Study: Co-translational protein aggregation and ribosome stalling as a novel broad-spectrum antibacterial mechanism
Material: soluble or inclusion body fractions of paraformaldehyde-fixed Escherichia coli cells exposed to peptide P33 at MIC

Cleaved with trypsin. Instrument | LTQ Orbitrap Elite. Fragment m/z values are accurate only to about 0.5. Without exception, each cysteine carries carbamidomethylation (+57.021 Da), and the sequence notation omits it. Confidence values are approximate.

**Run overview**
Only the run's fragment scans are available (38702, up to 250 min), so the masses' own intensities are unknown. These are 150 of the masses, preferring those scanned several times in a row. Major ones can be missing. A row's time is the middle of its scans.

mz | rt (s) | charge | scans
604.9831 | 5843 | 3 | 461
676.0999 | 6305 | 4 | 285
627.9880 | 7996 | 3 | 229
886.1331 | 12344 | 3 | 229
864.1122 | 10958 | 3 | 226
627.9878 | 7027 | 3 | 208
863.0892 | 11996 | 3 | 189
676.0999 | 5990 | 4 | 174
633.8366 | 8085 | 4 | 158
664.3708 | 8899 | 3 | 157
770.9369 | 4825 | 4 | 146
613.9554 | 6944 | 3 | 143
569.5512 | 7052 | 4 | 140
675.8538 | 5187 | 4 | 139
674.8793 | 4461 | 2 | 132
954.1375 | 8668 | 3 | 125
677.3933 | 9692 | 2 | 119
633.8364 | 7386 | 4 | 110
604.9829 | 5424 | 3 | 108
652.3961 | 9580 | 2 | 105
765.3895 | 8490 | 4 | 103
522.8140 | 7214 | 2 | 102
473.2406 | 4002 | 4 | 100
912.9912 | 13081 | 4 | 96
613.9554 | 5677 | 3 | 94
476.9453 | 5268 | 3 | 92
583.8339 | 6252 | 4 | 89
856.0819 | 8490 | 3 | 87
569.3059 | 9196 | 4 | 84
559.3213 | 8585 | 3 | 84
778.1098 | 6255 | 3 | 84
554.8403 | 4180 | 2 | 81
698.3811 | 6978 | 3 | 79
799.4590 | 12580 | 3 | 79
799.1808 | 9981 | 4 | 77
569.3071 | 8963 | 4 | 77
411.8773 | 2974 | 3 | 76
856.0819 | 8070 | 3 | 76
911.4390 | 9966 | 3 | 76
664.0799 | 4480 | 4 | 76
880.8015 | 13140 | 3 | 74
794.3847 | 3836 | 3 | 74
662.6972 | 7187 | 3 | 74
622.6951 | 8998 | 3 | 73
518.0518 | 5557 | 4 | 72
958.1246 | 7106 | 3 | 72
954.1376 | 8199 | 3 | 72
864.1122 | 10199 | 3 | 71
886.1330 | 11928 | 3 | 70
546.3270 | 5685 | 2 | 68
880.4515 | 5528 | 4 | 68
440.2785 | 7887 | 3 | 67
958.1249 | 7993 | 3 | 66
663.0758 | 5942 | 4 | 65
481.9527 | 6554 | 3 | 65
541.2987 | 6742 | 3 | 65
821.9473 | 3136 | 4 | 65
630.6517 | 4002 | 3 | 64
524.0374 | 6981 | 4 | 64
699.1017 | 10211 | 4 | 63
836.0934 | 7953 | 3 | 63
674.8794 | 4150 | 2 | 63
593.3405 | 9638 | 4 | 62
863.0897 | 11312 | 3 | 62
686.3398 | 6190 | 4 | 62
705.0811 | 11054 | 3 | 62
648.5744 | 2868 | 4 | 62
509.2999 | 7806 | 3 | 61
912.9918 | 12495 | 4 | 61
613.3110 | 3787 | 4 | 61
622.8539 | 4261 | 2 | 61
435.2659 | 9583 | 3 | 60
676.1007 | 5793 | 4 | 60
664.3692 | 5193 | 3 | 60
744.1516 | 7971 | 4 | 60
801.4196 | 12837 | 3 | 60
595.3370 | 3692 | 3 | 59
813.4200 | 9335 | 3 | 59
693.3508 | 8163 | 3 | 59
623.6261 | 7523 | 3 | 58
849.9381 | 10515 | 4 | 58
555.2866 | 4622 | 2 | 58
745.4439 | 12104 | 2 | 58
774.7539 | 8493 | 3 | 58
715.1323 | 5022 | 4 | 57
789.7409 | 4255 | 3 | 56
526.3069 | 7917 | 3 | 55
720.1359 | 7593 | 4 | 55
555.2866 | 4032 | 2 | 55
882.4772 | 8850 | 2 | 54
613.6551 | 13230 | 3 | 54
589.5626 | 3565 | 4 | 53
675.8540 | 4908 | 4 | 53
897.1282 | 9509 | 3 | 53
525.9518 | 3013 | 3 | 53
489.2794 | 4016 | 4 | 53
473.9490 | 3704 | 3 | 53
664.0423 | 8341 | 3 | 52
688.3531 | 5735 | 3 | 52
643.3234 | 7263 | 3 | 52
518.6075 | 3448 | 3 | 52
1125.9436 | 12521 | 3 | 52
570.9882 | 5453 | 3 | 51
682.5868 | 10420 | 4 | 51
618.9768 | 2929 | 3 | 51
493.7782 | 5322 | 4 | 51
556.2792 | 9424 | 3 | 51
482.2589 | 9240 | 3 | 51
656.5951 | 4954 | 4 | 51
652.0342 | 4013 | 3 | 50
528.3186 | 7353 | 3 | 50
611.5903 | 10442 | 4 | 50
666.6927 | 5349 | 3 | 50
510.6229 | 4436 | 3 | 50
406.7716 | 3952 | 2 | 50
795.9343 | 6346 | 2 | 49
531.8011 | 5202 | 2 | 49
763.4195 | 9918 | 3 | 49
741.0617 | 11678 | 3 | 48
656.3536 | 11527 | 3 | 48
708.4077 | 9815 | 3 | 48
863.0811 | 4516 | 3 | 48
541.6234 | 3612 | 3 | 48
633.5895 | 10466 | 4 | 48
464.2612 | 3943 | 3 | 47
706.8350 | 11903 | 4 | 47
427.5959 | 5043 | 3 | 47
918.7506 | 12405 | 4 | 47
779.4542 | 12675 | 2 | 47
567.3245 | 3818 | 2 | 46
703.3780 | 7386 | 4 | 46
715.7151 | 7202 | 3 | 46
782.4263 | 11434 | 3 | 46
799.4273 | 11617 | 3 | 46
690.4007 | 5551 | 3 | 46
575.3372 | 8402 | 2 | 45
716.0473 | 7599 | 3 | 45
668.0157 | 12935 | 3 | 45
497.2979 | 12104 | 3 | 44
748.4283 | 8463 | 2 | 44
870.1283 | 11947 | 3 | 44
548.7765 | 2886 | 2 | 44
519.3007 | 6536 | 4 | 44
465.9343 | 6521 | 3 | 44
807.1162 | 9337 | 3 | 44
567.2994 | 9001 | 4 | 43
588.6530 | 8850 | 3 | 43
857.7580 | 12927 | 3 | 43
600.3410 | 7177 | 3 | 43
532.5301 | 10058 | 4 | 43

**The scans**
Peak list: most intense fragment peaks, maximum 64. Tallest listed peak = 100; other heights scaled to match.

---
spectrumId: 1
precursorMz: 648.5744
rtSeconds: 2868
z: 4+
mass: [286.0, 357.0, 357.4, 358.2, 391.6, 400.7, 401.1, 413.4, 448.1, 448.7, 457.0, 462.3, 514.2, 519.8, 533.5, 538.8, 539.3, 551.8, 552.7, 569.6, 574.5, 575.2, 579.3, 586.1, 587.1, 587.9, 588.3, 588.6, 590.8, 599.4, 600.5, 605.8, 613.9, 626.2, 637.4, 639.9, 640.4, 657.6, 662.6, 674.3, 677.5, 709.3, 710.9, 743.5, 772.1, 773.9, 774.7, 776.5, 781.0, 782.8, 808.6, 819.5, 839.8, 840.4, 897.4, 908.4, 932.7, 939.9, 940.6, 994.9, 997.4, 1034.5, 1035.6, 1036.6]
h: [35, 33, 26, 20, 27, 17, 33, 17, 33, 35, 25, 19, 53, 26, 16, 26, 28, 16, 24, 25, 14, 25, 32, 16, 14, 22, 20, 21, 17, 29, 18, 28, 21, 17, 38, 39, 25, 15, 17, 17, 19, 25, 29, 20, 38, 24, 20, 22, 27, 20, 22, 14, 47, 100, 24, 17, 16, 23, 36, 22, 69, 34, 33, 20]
Sequence: HNLPHNSLNFVFHGGSGSTAQEIK [almost certain]
Source protein: Fructose-bisphosphate aldolase class 2 (fbaA, P0AB72)
Interpreted peaks:
357.4  b6²⁺
401.1  b7²⁺
462.3  b4
587.9  b10²⁺
588.3  y5
599.4  b5
637.4  b11²⁺
709.3  y14²⁺
710.9  b12²⁺ or y20³⁺
776.5  y7
781.0  y22³⁺
840.4  y16²⁺
908.4  b17²⁺
939.9  y18²⁺
997.4  y19²⁺
1034.5  y11

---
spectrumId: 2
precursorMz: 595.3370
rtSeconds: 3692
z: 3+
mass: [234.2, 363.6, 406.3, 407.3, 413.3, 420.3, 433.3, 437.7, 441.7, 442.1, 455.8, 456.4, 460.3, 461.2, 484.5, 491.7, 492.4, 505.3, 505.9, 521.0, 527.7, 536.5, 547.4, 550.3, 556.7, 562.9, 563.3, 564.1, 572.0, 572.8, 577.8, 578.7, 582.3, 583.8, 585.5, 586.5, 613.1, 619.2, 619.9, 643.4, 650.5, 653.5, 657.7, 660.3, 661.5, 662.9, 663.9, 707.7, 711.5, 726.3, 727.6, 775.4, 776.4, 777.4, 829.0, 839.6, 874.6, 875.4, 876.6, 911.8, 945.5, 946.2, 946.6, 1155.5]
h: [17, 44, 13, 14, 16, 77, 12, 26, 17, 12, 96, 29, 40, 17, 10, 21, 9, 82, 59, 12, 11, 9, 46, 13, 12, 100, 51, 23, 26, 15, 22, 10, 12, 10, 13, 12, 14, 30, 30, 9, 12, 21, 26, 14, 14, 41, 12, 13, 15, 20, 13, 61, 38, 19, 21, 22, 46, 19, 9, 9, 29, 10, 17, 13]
Sequence: AYKHILIAVDLSPESK [almost certain]
Source protein: Universal stress protein A (uspA, P0AED2)
Interpreted peaks:
234.2  y2
420.3  b7²⁺
455.8  b8²⁺
460.3  y4
461.2  y4+i
505.3  b9²⁺
547.4  y5
562.9  b10²⁺
619.2  b11²⁺
660.3  y6
662.9  b12²⁺
711.5  y13²⁺ or b13²⁺
775.4  y7
776.4  y7+i
839.6  b7
874.6  y8
875.4  y8+i
945.5  y9

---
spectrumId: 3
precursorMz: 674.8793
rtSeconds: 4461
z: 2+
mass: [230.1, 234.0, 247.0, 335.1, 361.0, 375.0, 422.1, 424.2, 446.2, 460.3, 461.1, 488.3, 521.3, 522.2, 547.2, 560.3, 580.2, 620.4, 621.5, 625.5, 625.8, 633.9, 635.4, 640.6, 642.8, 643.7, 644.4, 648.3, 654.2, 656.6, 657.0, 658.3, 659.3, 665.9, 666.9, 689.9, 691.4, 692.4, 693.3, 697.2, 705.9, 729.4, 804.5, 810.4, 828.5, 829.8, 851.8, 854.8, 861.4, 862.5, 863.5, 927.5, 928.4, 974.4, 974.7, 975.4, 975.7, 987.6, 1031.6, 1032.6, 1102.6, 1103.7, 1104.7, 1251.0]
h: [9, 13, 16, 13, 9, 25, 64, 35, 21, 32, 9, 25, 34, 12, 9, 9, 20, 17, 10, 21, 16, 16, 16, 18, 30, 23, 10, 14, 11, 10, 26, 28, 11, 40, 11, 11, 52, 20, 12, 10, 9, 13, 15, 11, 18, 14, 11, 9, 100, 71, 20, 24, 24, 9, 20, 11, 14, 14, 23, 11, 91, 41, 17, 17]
Sequence: VM(ox)AGLGIAVVSTSK [almost certain]
Source protein: Small ribosomal subunit protein uS8 (rpsH, P0A7W9)
Interpreted peaks:
234.0  y2
247.0  b2
335.1  y3
375.0  b4
422.1  y4
488.3  b5
521.3  y5
522.2  y5+i
620.4  y6
625.5  y13²⁺
658.3  b7
659.3  b7+i
665.9  precursor-H2O²⁺
691.4  y7
692.4  y7+i
729.4  b8
804.5  y8
810.4  b9-H2O
828.5  b9
861.4  y9
862.5  y9+i
927.5  b10
974.4  y10
1031.6  y11
1032.6  y11+i
1102.6  y12
1103.7  y12+i

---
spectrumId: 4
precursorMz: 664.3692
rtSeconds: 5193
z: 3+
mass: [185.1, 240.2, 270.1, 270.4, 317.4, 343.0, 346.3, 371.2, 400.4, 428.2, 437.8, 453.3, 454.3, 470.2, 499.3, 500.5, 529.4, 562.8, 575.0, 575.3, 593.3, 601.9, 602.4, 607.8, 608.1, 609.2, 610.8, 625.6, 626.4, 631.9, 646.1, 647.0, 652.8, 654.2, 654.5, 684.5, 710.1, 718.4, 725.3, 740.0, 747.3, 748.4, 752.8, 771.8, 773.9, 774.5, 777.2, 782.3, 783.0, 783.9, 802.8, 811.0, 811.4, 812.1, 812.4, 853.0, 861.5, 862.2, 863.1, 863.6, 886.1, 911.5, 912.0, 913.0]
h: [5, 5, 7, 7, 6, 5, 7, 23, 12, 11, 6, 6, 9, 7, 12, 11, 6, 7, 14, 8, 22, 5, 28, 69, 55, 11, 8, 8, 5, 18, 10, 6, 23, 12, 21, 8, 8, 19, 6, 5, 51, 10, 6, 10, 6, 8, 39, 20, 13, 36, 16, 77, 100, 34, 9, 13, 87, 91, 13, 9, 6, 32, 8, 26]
Sequence: VAVTGAGQSPALDVTVHAIGK [almost certain]
Source protein: Glutamate--tRNA ligase (gltX, Q8XBN2)
Interpreted peaks:
270.1  b3
317.4  y3
371.2  b4
428.2  b5
499.3  b6
607.8  y19³⁺
610.8  y12²⁺
654.5  y13²⁺
718.4  y14²⁺
725.3  y7
747.3  y15²⁺
782.3  y16²⁺
811.4  y17²⁺
861.5  y18²⁺
911.5  y19²⁺

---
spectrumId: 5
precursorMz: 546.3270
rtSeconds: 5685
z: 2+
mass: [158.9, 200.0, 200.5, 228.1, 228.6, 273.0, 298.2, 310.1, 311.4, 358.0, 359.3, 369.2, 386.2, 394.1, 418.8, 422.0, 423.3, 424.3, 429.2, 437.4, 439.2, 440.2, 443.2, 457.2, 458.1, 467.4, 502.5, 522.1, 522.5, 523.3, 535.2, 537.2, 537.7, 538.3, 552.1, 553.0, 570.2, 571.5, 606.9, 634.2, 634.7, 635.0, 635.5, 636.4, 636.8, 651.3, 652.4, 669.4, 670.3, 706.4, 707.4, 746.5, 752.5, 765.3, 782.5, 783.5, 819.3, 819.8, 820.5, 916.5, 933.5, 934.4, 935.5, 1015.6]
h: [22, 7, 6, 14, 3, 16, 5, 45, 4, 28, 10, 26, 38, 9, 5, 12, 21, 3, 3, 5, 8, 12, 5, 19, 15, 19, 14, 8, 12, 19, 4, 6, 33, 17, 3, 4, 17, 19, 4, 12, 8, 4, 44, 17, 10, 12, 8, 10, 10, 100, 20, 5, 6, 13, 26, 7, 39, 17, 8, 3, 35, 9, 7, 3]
Sequence: SANIALVLYK [almost certain]
Source protein: Large ribosomal subunit protein uL2 (rplB, P60424)
Interpreted peaks:
158.9  b2
273.0  b3
310.1  y2
369.2  b4-NH3
386.2  b4
423.3  y3
424.3  y3+i
429.2  a5
439.2  b5-H2O
440.2  b5-NH3
457.2  b5
467.4  y8²⁺
522.5  y4
537.7  precursor-H2O²⁺
570.2  b6
635.5  y5
636.4  y5+i
651.3  b7-H2O
669.4  b7
706.4  y6
707.4  y6+i
765.3  b8-NH3
782.5  b8
783.5  b8+i
819.3  y7
916.5  y8-NH3
933.5  y8
934.4  y8+i

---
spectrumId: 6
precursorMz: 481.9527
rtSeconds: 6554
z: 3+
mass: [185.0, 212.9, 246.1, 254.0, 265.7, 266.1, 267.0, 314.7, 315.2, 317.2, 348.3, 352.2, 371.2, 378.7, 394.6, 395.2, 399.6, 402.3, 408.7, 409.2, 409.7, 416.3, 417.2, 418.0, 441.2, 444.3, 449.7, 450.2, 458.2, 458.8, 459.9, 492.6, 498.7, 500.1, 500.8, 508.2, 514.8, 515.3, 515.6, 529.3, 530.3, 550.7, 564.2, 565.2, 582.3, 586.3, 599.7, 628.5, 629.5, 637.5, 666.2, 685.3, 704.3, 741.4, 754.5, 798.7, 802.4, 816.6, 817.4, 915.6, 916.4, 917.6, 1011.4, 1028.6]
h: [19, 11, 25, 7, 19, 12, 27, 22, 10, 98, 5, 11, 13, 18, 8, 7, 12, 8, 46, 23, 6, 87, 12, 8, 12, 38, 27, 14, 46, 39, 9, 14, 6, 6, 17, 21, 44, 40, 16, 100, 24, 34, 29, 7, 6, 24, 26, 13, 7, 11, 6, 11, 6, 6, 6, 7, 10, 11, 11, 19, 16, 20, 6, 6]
Sequence: IGNRFDLVLVAAR [almost certain]
Source protein: DNA-directed RNA polymerase subunit omega (rpoZ, P0A802)
Interpreted peaks:
246.1  y2
314.7  y6²⁺
317.2  y3
352.2  b6²⁺
371.2  y7²⁺
408.7  b7²⁺
416.3  y4
417.2  y4+i
441.2  b4
444.3  y12³⁺
458.2  b8²⁺
514.8  b9²⁺
529.3  y5
530.3  y5+i
564.2  b10²⁺
599.7  b11²⁺
628.5  y6
629.5  y6+i
637.5  y11²⁺
666.2  y12²⁺
685.3  b6-H2O
741.4  y7
816.6  b7
915.6  b8
1028.6  b9

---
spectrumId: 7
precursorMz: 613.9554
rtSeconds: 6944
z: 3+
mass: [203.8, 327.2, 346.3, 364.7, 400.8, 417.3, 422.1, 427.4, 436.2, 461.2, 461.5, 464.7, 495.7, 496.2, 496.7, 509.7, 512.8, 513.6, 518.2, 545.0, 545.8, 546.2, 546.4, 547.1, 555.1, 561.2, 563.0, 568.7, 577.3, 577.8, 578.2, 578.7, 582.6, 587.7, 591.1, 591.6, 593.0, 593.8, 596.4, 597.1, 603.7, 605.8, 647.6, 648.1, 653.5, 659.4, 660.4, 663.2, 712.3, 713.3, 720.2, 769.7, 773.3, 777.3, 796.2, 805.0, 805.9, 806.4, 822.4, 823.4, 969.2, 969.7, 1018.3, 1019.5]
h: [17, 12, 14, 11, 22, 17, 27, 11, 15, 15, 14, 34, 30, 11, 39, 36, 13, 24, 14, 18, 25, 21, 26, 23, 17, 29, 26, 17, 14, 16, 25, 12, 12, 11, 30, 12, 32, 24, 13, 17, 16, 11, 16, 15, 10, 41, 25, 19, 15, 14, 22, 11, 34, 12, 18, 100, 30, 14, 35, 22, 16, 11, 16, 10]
Sequence: CAGINHM(ox)AFYLELER [almost certain]
Source protein: Alpha-galactosidase (melA, P06720)
Interpreted peaks:
327.2  b6²⁺
400.8  b7²⁺
417.3  y3
436.2  b8²⁺
509.7  b9²⁺
546.4  y4
591.1  b10²⁺
648.1  b11²⁺
659.4  y5
663.2  y10²⁺
712.3  b12²⁺
720.2  y11²⁺
805.0  y13²⁺
822.4  y6
823.4  y6+i
969.7  y7
1018.3  b9
1019.5  b9+i

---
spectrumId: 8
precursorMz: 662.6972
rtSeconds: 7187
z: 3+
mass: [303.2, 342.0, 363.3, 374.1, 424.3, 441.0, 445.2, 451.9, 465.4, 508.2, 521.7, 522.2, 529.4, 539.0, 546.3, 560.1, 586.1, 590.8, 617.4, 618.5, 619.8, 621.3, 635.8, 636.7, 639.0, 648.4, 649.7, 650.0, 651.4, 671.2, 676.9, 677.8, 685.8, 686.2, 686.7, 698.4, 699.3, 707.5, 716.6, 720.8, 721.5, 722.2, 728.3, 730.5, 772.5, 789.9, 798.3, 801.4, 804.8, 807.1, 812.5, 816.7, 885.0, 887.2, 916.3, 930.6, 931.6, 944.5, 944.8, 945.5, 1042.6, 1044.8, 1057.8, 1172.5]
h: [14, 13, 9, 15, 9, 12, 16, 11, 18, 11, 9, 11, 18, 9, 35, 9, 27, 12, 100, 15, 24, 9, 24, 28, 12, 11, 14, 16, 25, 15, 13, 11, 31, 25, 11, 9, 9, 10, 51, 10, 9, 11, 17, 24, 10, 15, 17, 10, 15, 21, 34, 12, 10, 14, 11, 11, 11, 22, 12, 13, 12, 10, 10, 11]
Sequence: AKYPDLQIIGGNVATAAGAR [almost certain]
Source protein: Inosine-5'-monophosphate dehydrogenase (guaB, P0ADG8)
Interpreted peaks:
303.2  y3
363.3  b3
374.1  y4
445.2  y5
465.4  b8²⁺
521.7  b9²⁺
529.4  y12²⁺
546.3  y6
586.1  y13²⁺
617.4  y7
618.5  y7+i
635.8  b12²⁺
650.0  y14²⁺
685.8  b13²⁺
699.3  y8-NH3
716.6  y8
720.8  b14²⁺
807.1  b16²⁺
812.5  y17²⁺
944.5  y11
1042.6  b9

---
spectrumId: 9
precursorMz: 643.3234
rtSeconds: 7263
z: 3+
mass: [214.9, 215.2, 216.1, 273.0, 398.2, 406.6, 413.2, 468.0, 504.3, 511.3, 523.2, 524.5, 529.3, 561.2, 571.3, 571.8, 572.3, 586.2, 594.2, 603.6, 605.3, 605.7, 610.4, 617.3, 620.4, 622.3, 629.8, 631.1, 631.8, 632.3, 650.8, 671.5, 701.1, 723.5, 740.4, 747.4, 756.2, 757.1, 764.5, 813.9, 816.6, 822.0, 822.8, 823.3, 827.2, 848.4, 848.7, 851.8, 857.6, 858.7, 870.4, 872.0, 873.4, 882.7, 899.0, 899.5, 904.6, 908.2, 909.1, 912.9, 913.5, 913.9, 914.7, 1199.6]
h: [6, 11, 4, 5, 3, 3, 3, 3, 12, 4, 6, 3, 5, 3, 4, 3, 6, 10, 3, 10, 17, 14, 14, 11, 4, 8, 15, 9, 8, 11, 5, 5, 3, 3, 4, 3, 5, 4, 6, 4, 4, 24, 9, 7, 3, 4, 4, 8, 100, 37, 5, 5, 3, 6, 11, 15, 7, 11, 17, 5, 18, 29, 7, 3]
Sequence: LTADQTQYHFLSGFTAK [almost certain]
Source protein: Phosphoenolpyruvate carboxykinase (ATP) (pckA, P22259)
Interpreted peaks:
215.2  b2
504.3  y9²⁺
511.3  b5-H2O
523.2  y5
529.3  b5
586.2  y10²⁺
603.6  b10²⁺
605.7  y16³⁺
610.4  y6
723.5  y7
740.4  b7-H2O
764.5  y13²⁺
822.0  y14²⁺
857.6  y15²⁺
870.4  y8
899.0  y16-H2O²⁺
908.2  y16²⁺

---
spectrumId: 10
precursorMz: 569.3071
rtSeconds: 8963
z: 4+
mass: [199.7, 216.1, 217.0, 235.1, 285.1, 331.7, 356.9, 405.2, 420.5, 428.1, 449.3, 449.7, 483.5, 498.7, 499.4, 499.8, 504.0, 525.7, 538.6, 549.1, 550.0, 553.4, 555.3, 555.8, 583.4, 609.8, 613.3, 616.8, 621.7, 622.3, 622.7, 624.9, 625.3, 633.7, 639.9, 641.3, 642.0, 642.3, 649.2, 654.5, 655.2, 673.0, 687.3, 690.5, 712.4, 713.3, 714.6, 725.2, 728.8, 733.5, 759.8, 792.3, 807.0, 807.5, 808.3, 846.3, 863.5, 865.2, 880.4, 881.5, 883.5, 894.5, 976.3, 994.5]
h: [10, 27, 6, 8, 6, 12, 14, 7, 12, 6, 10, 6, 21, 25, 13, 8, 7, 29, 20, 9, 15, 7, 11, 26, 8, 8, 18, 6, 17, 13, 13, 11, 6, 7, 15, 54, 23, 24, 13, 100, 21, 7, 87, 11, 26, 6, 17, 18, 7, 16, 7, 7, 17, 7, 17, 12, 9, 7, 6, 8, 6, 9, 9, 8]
Sequence: TNVPHIFAIGDIVGQPM(ox)LAHK [almost certain]
Source protein: Dihydrolipoyl dehydrogenase (lpdA, P0A9P2)
Interpreted peaks:
216.1  b2
331.7  b6²⁺
356.9  y6²⁺
405.2  b7²⁺
428.1  y12³⁺
449.3  y8²⁺
498.7  y9²⁺
525.7  b10²⁺
538.6  y15³⁺
549.1  b5
555.8  y10²⁺
583.4  b11²⁺
613.3  y11²⁺
639.9  b12²⁺
641.3  y12²⁺
654.5  y18³⁺
687.3  y19³⁺
712.4  y6
713.3  y6+i
733.5  y14²⁺
807.0  y15²⁺
863.5  y16²⁺ or b8-NH3

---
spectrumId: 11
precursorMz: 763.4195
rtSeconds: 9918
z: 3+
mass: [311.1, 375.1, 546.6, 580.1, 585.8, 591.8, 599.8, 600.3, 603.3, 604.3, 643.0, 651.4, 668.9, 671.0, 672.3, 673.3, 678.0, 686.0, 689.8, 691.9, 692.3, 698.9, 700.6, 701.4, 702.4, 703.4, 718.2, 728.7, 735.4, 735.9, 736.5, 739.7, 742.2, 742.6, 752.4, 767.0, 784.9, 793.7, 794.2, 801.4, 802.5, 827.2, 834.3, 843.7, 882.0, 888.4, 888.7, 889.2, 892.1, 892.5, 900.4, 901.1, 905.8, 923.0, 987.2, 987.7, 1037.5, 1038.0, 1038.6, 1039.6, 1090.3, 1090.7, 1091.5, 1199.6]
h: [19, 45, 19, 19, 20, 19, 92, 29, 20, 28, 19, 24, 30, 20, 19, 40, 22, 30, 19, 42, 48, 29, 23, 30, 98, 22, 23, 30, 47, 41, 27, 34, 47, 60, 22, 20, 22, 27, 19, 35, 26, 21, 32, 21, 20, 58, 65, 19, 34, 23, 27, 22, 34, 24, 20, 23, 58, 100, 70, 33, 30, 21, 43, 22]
Sequence: LTGM(ox)AFRVPTPNVSVVDLTVR [almost certain]
Source protein: Glyceraldehyde-3-phosphate dehydrogenase A (gapA, P0A9B4)
Interpreted peaks:
375.1  y3
599.8  y11²⁺
603.3  y5
651.4  b12²⁺
673.3  y18³⁺
691.9  b13-H2O²⁺ or y19³⁺
698.9  y13²⁺
701.4  b13²⁺
702.4  y6
703.4  y6+i
735.4  b14-H2O²⁺
784.9  b15-H2O²⁺
793.7  b15²⁺
801.4  y7
843.7  b16²⁺
888.7  y8
892.5  b8
901.1  b17²⁺
987.7  y9
1038.0  y19²⁺
1090.3  b10

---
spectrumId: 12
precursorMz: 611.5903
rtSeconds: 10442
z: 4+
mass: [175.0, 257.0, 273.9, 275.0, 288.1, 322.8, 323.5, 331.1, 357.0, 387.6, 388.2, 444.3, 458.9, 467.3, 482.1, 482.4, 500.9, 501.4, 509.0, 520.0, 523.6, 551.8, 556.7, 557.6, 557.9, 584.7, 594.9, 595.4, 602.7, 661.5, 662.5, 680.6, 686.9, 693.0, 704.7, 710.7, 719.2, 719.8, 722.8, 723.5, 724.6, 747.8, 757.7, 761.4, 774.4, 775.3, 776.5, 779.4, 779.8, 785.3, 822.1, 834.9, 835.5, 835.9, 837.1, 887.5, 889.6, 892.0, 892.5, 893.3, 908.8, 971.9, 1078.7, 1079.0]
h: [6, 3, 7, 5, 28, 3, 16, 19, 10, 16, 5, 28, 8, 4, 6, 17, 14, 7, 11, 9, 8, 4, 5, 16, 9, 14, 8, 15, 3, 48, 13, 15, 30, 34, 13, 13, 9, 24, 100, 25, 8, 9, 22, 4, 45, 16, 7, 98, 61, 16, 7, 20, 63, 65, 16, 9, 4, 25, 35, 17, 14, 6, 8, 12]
Sequence: LGSQFHIPHGLANALLICNVIR [highly likely]
Source protein: Bifunctional aldehyde-alcohol dehydrogenase AdhE (adhE, P0A9Q8)
Interpreted peaks:
175.0  y1
288.1  y2
444.3  y7²⁺
482.1  b14³⁺
501.4  y4
520.0  b15³⁺
557.6  b16³⁺
595.4  b17³⁺
661.5  y5
662.5  y5+i
686.9  b13²⁺ or y18³⁺
722.8  b14²⁺
774.4  y6
775.3  y6+i
779.4  b15²⁺
822.1  y15-H2O²⁺
835.9  b16²⁺
887.5  y7
892.5  b17²⁺
971.9  b18²⁺
1079.0  b20²⁺

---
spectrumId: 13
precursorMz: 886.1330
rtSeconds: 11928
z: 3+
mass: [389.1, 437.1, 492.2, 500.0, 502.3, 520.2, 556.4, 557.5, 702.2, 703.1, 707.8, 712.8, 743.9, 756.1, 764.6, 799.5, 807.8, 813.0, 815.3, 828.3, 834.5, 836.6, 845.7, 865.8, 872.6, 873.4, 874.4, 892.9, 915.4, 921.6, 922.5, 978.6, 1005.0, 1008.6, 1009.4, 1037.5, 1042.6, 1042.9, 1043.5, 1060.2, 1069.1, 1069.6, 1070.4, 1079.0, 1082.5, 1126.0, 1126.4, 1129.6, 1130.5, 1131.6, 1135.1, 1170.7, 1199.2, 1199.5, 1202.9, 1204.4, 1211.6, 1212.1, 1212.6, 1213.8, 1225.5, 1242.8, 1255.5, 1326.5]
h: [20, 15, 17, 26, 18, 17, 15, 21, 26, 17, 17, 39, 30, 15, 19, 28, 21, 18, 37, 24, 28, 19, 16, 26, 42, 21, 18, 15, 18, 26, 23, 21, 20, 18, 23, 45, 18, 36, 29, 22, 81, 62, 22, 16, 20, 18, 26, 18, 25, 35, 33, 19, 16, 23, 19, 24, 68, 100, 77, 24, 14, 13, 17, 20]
Sequence: SFGDIPLVHGM(ox)PFISGIGIEALQNK [almost certain]
Source protein: PTS system galactitol-specific EIIB component (gatB, P37188)
Interpreted peaks:
389.1  y3 or b4-H2O
502.3  y4
520.2  b5
702.2  y6
707.8  b13²⁺
743.9  y14²⁺
764.6  b14²⁺
807.8  b15²⁺
815.3  y7
836.6  b16²⁺
872.6  y8
892.9  b17²⁺
921.6  b18²⁺
1042.9  b20²⁺
1069.1  y20²⁺
1129.6  y11
1170.7  b11
1212.1  y23²⁺
1242.8  y12
1255.5  b24²⁺

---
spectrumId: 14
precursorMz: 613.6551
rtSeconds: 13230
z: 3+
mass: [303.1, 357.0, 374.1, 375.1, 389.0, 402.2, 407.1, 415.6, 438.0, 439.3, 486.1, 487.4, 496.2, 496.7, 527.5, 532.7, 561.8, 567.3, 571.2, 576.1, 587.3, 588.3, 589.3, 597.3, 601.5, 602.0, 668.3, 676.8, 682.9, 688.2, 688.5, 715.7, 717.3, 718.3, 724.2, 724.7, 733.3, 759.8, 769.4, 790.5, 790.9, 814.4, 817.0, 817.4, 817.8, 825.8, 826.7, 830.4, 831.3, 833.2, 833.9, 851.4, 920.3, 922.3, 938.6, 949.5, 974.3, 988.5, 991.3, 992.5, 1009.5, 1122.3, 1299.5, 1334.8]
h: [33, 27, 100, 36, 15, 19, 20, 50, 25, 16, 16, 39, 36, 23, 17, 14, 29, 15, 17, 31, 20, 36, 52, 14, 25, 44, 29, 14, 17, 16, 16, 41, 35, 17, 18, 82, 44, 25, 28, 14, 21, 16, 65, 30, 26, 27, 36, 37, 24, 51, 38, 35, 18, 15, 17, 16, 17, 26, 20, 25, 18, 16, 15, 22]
Sequence: STAESIVYSALETLAQR [almost certain]
Source protein: Small ribosomal subunit protein uS7 (rpsG, P66607)
Interpreted peaks:
303.1  y2
374.1  y3
375.1  y3+i
389.0  b4
415.6  y7²⁺
487.4  y4
496.2  b10-H2O²⁺
561.8  b11²⁺
567.3  y10-H2O²⁺
571.2  b6-H2O or y5-NH3
576.1  y10²⁺
588.3  y5
589.3  b6
676.8  b13²⁺
682.9  y12²⁺
688.2  b7
717.3  y6
718.3  y6+i
733.3  b14²⁺
759.8  b15-H2O²⁺
790.9  y14²⁺
825.8  y15²⁺
830.4  y7
831.3  y7+i
833.2  b16²⁺
851.4  b8
988.5  y9
1009.5  b10

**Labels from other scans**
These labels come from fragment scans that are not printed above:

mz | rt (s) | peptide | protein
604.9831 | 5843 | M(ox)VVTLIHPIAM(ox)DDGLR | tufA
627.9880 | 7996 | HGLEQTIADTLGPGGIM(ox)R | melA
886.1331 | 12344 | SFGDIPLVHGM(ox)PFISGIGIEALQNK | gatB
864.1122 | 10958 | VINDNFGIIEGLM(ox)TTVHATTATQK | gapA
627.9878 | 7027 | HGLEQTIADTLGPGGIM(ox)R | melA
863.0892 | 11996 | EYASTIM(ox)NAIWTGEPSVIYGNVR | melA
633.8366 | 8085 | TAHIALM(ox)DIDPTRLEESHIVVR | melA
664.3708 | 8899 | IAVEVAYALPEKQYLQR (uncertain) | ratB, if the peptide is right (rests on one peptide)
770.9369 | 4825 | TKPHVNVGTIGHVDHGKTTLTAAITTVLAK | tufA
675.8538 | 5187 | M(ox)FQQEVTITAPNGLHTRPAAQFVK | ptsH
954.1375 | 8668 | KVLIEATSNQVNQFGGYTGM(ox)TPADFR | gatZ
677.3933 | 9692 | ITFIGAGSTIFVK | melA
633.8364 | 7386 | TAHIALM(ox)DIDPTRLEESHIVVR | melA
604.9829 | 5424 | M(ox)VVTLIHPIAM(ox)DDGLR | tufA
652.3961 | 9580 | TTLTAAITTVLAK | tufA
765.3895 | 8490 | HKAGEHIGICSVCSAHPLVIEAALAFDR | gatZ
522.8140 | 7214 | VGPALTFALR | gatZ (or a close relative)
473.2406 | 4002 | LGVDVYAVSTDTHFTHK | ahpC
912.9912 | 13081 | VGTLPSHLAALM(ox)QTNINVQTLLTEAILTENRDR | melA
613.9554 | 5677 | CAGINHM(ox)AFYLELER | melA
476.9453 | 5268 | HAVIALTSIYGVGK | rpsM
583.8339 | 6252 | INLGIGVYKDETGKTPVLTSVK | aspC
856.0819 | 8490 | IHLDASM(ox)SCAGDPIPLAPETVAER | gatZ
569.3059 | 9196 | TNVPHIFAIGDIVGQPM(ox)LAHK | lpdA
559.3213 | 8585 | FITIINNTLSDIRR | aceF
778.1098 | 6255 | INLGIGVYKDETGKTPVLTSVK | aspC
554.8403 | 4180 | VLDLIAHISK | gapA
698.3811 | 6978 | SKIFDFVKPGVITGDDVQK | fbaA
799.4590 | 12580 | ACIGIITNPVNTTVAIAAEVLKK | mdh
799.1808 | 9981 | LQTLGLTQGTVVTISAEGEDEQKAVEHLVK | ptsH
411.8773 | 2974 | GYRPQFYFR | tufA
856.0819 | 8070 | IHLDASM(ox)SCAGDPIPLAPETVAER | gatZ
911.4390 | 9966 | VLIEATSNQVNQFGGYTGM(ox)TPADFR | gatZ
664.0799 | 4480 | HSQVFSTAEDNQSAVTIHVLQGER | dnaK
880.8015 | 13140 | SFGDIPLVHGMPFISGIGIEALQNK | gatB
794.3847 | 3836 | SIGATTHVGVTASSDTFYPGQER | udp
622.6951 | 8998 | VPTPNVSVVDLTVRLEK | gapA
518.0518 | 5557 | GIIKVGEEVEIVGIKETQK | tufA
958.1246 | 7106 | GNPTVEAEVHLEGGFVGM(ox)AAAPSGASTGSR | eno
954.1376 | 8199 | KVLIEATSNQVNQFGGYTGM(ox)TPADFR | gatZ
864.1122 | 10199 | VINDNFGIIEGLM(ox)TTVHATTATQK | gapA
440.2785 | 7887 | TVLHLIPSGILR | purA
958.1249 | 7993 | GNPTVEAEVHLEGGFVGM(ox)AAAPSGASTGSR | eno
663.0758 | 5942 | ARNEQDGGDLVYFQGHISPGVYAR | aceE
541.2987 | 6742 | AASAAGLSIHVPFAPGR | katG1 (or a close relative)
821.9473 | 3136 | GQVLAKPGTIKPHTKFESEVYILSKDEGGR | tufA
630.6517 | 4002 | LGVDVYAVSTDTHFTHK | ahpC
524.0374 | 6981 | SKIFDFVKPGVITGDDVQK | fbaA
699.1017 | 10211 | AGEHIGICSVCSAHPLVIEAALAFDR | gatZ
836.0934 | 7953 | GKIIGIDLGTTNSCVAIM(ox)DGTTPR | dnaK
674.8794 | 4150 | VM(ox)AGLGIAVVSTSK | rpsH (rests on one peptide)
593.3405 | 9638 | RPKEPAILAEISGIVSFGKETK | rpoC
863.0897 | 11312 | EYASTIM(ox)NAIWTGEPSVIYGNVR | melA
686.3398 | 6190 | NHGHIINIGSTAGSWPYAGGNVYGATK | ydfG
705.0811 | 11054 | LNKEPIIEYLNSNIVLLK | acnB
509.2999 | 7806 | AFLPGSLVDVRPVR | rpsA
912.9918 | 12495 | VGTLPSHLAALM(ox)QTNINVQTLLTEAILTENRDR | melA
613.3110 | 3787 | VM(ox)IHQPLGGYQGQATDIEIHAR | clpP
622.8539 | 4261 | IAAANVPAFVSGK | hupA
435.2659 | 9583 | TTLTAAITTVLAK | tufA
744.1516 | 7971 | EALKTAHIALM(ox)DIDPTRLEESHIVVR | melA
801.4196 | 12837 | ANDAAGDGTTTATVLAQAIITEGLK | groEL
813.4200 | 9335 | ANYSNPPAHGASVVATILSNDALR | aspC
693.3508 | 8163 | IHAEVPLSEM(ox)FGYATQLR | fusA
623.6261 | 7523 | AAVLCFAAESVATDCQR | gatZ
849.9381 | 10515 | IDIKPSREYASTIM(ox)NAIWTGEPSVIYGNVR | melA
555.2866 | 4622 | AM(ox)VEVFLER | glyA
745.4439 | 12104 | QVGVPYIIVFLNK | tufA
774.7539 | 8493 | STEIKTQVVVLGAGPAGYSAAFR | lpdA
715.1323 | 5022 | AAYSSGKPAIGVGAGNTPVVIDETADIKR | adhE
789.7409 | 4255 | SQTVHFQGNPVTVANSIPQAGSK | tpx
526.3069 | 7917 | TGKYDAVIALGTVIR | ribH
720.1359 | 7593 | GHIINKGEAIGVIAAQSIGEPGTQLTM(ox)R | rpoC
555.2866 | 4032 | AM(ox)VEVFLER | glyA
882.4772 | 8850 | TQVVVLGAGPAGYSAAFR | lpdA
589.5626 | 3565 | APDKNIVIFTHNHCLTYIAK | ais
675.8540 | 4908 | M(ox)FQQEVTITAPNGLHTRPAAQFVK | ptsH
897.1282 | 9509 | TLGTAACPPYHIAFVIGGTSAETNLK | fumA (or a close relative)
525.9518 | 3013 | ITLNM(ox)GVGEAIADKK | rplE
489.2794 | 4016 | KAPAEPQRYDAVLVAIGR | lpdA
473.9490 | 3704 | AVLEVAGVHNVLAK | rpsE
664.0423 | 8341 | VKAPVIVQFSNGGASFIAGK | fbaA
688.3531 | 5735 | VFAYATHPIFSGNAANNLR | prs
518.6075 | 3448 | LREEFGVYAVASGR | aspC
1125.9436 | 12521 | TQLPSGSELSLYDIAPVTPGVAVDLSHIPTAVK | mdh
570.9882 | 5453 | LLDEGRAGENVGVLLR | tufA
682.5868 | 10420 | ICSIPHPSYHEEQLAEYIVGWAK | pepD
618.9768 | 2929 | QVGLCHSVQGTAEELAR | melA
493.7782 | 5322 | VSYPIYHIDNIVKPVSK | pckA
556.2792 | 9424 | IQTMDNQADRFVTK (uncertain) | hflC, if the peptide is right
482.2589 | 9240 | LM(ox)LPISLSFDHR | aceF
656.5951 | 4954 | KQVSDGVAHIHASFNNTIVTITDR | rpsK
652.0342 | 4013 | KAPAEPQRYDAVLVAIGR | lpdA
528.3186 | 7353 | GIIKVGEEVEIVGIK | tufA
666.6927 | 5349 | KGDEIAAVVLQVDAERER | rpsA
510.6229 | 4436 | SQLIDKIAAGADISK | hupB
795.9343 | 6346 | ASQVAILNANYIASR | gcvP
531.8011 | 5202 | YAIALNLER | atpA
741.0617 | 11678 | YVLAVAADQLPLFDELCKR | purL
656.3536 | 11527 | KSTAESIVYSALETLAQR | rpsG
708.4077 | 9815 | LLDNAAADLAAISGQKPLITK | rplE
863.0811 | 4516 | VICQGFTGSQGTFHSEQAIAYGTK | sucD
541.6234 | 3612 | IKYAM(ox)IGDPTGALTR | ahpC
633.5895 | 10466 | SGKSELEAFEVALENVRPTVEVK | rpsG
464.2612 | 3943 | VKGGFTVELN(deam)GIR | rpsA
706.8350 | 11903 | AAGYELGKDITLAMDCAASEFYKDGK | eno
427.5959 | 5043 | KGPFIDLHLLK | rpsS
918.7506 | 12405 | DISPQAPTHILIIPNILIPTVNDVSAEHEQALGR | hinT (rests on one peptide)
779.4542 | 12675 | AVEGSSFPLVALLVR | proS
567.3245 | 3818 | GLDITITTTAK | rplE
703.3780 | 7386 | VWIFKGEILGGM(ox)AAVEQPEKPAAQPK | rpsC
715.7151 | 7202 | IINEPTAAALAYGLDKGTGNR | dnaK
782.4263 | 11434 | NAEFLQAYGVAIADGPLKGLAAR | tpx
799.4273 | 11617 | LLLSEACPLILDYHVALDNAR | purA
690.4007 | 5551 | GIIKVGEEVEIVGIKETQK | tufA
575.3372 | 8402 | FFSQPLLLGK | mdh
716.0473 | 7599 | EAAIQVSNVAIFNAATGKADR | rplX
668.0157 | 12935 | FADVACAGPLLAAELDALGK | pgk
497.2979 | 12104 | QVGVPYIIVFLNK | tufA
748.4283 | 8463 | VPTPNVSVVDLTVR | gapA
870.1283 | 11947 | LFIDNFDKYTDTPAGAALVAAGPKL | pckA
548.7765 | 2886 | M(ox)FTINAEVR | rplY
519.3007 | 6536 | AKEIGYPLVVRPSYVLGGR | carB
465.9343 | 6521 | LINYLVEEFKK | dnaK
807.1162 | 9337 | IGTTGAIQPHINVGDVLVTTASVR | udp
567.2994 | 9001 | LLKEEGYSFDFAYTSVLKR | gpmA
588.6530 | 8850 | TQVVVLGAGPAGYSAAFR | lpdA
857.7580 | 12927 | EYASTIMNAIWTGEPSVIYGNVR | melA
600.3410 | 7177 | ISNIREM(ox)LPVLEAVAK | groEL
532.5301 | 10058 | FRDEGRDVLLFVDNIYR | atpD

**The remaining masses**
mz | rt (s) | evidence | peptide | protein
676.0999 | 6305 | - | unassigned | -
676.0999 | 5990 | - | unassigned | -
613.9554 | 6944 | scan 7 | CAGINHM(ox)AFYLELER | melA
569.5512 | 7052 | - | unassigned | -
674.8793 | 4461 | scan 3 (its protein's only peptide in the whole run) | VM(ox)AGLGIAVVSTSK | rpsH (rests on one peptide)
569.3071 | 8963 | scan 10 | TNVPHIFAIGDIVGQPM(ox)LAHK | lpdA
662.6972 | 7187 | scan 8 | AKYPDLQIIGGNVATAAGAR | guaB
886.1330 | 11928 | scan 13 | SFGDIPLVHGM(ox)PFISGIGIEALQNK | gatB
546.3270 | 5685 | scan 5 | SANIALVLYK | rplB
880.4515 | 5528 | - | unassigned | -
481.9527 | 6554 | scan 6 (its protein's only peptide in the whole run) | IGNRFDLVLVAAR | rpoZ (rests on one peptide)
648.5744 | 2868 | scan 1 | HNLPHNSLNFVFHGGSGSTAQEIK | fbaA
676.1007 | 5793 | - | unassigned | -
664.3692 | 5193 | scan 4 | VAVTGAGQSPALDVTVHAIGK | gltX
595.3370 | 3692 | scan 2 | AYKHILIAVDLSPESK | uspA
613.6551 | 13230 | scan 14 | STAESIVYSALETLAQR | rpsG
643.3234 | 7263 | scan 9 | LTADQTQYHFLSGFTAK | pckA
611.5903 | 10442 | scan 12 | LGSQFHIPHGLANALLICNVIR | adhE
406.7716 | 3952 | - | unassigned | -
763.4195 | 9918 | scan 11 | LTGM(ox)AFRVPTPNVSVVDLTVR | gapA

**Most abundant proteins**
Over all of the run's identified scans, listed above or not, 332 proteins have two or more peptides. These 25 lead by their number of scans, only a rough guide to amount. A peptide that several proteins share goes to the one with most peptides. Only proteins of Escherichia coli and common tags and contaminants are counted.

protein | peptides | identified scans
Elongation factor Tu 1 (tufA, P0CE47) | 36 | 58
Alpha-galactosidase (melA, P06720) | 32 | 58
Glyceraldehyde-3-phosphate dehydrogenase A (gapA, P0A9B4) | 21 | 39
Chaperonin GroEL (groEL, P0A6F7) | 25 | 37
Elongation factor G (fusA, P0A6N0) | 23 | 36
Dihydrolipoyl dehydrogenase (lpdA, P0A9P2) | 22 | 36
Pyruvate dehydrogenase E1 component (aceE, P0AFG9) | 28 | 35
D-tagatose-1,6-bisphosphate aldolase subunit GatZ (gatZ, P0C8J8) | 19 | 35
Bifunctional aldehyde-alcohol dehydrogenase AdhE (adhE, P0A9Q8) | 25 | 34
Malate dehydrogenase (mdh, P61891) | 20 | 34
Enolase (eno, P0A6Q1) | 17 | 29
Fructose-bisphosphate aldolase class 2 (fbaA, P0AB72) | 17 | 28
Chaperone protein DnaK (dnaK, P0A6Z0) | 20 | 26
DNA-directed RNA polymerase subunit beta (rpoB, P0A8V4) | 20 | 26
Phosphoglycerate kinase (pgk, Q8XD03) | 18 | 25
Glycine dehydrogenase (decarboxylating) (gcvP, P33195) | 18 | 22
Aspartate aminotransferase (aspC, P00509) | 15 | 22
Lysine--tRNA ligase, heat inducible (lysU, P0A8N6) | 17 | 21
Small ribosomal subunit protein bS1 (rpsA, P0AG69) | 15 | 21
Phosphate acetyltransferase (pta, P0A9M8) | 15 | 21
Carbamoyl phosphate synthase large chain (carB, P63737) | 16 | 20
Beta-galactosidase (lacZ, P00722) | 16 | 20
Aconitate hydratase B (acnB, P36683) | 17 | 19
Serine hydroxymethyltransferase (glyA, Q8XA55) | 14 | 19
ATP synthase subunit beta (atpD, P0ABB6) | 13 | 19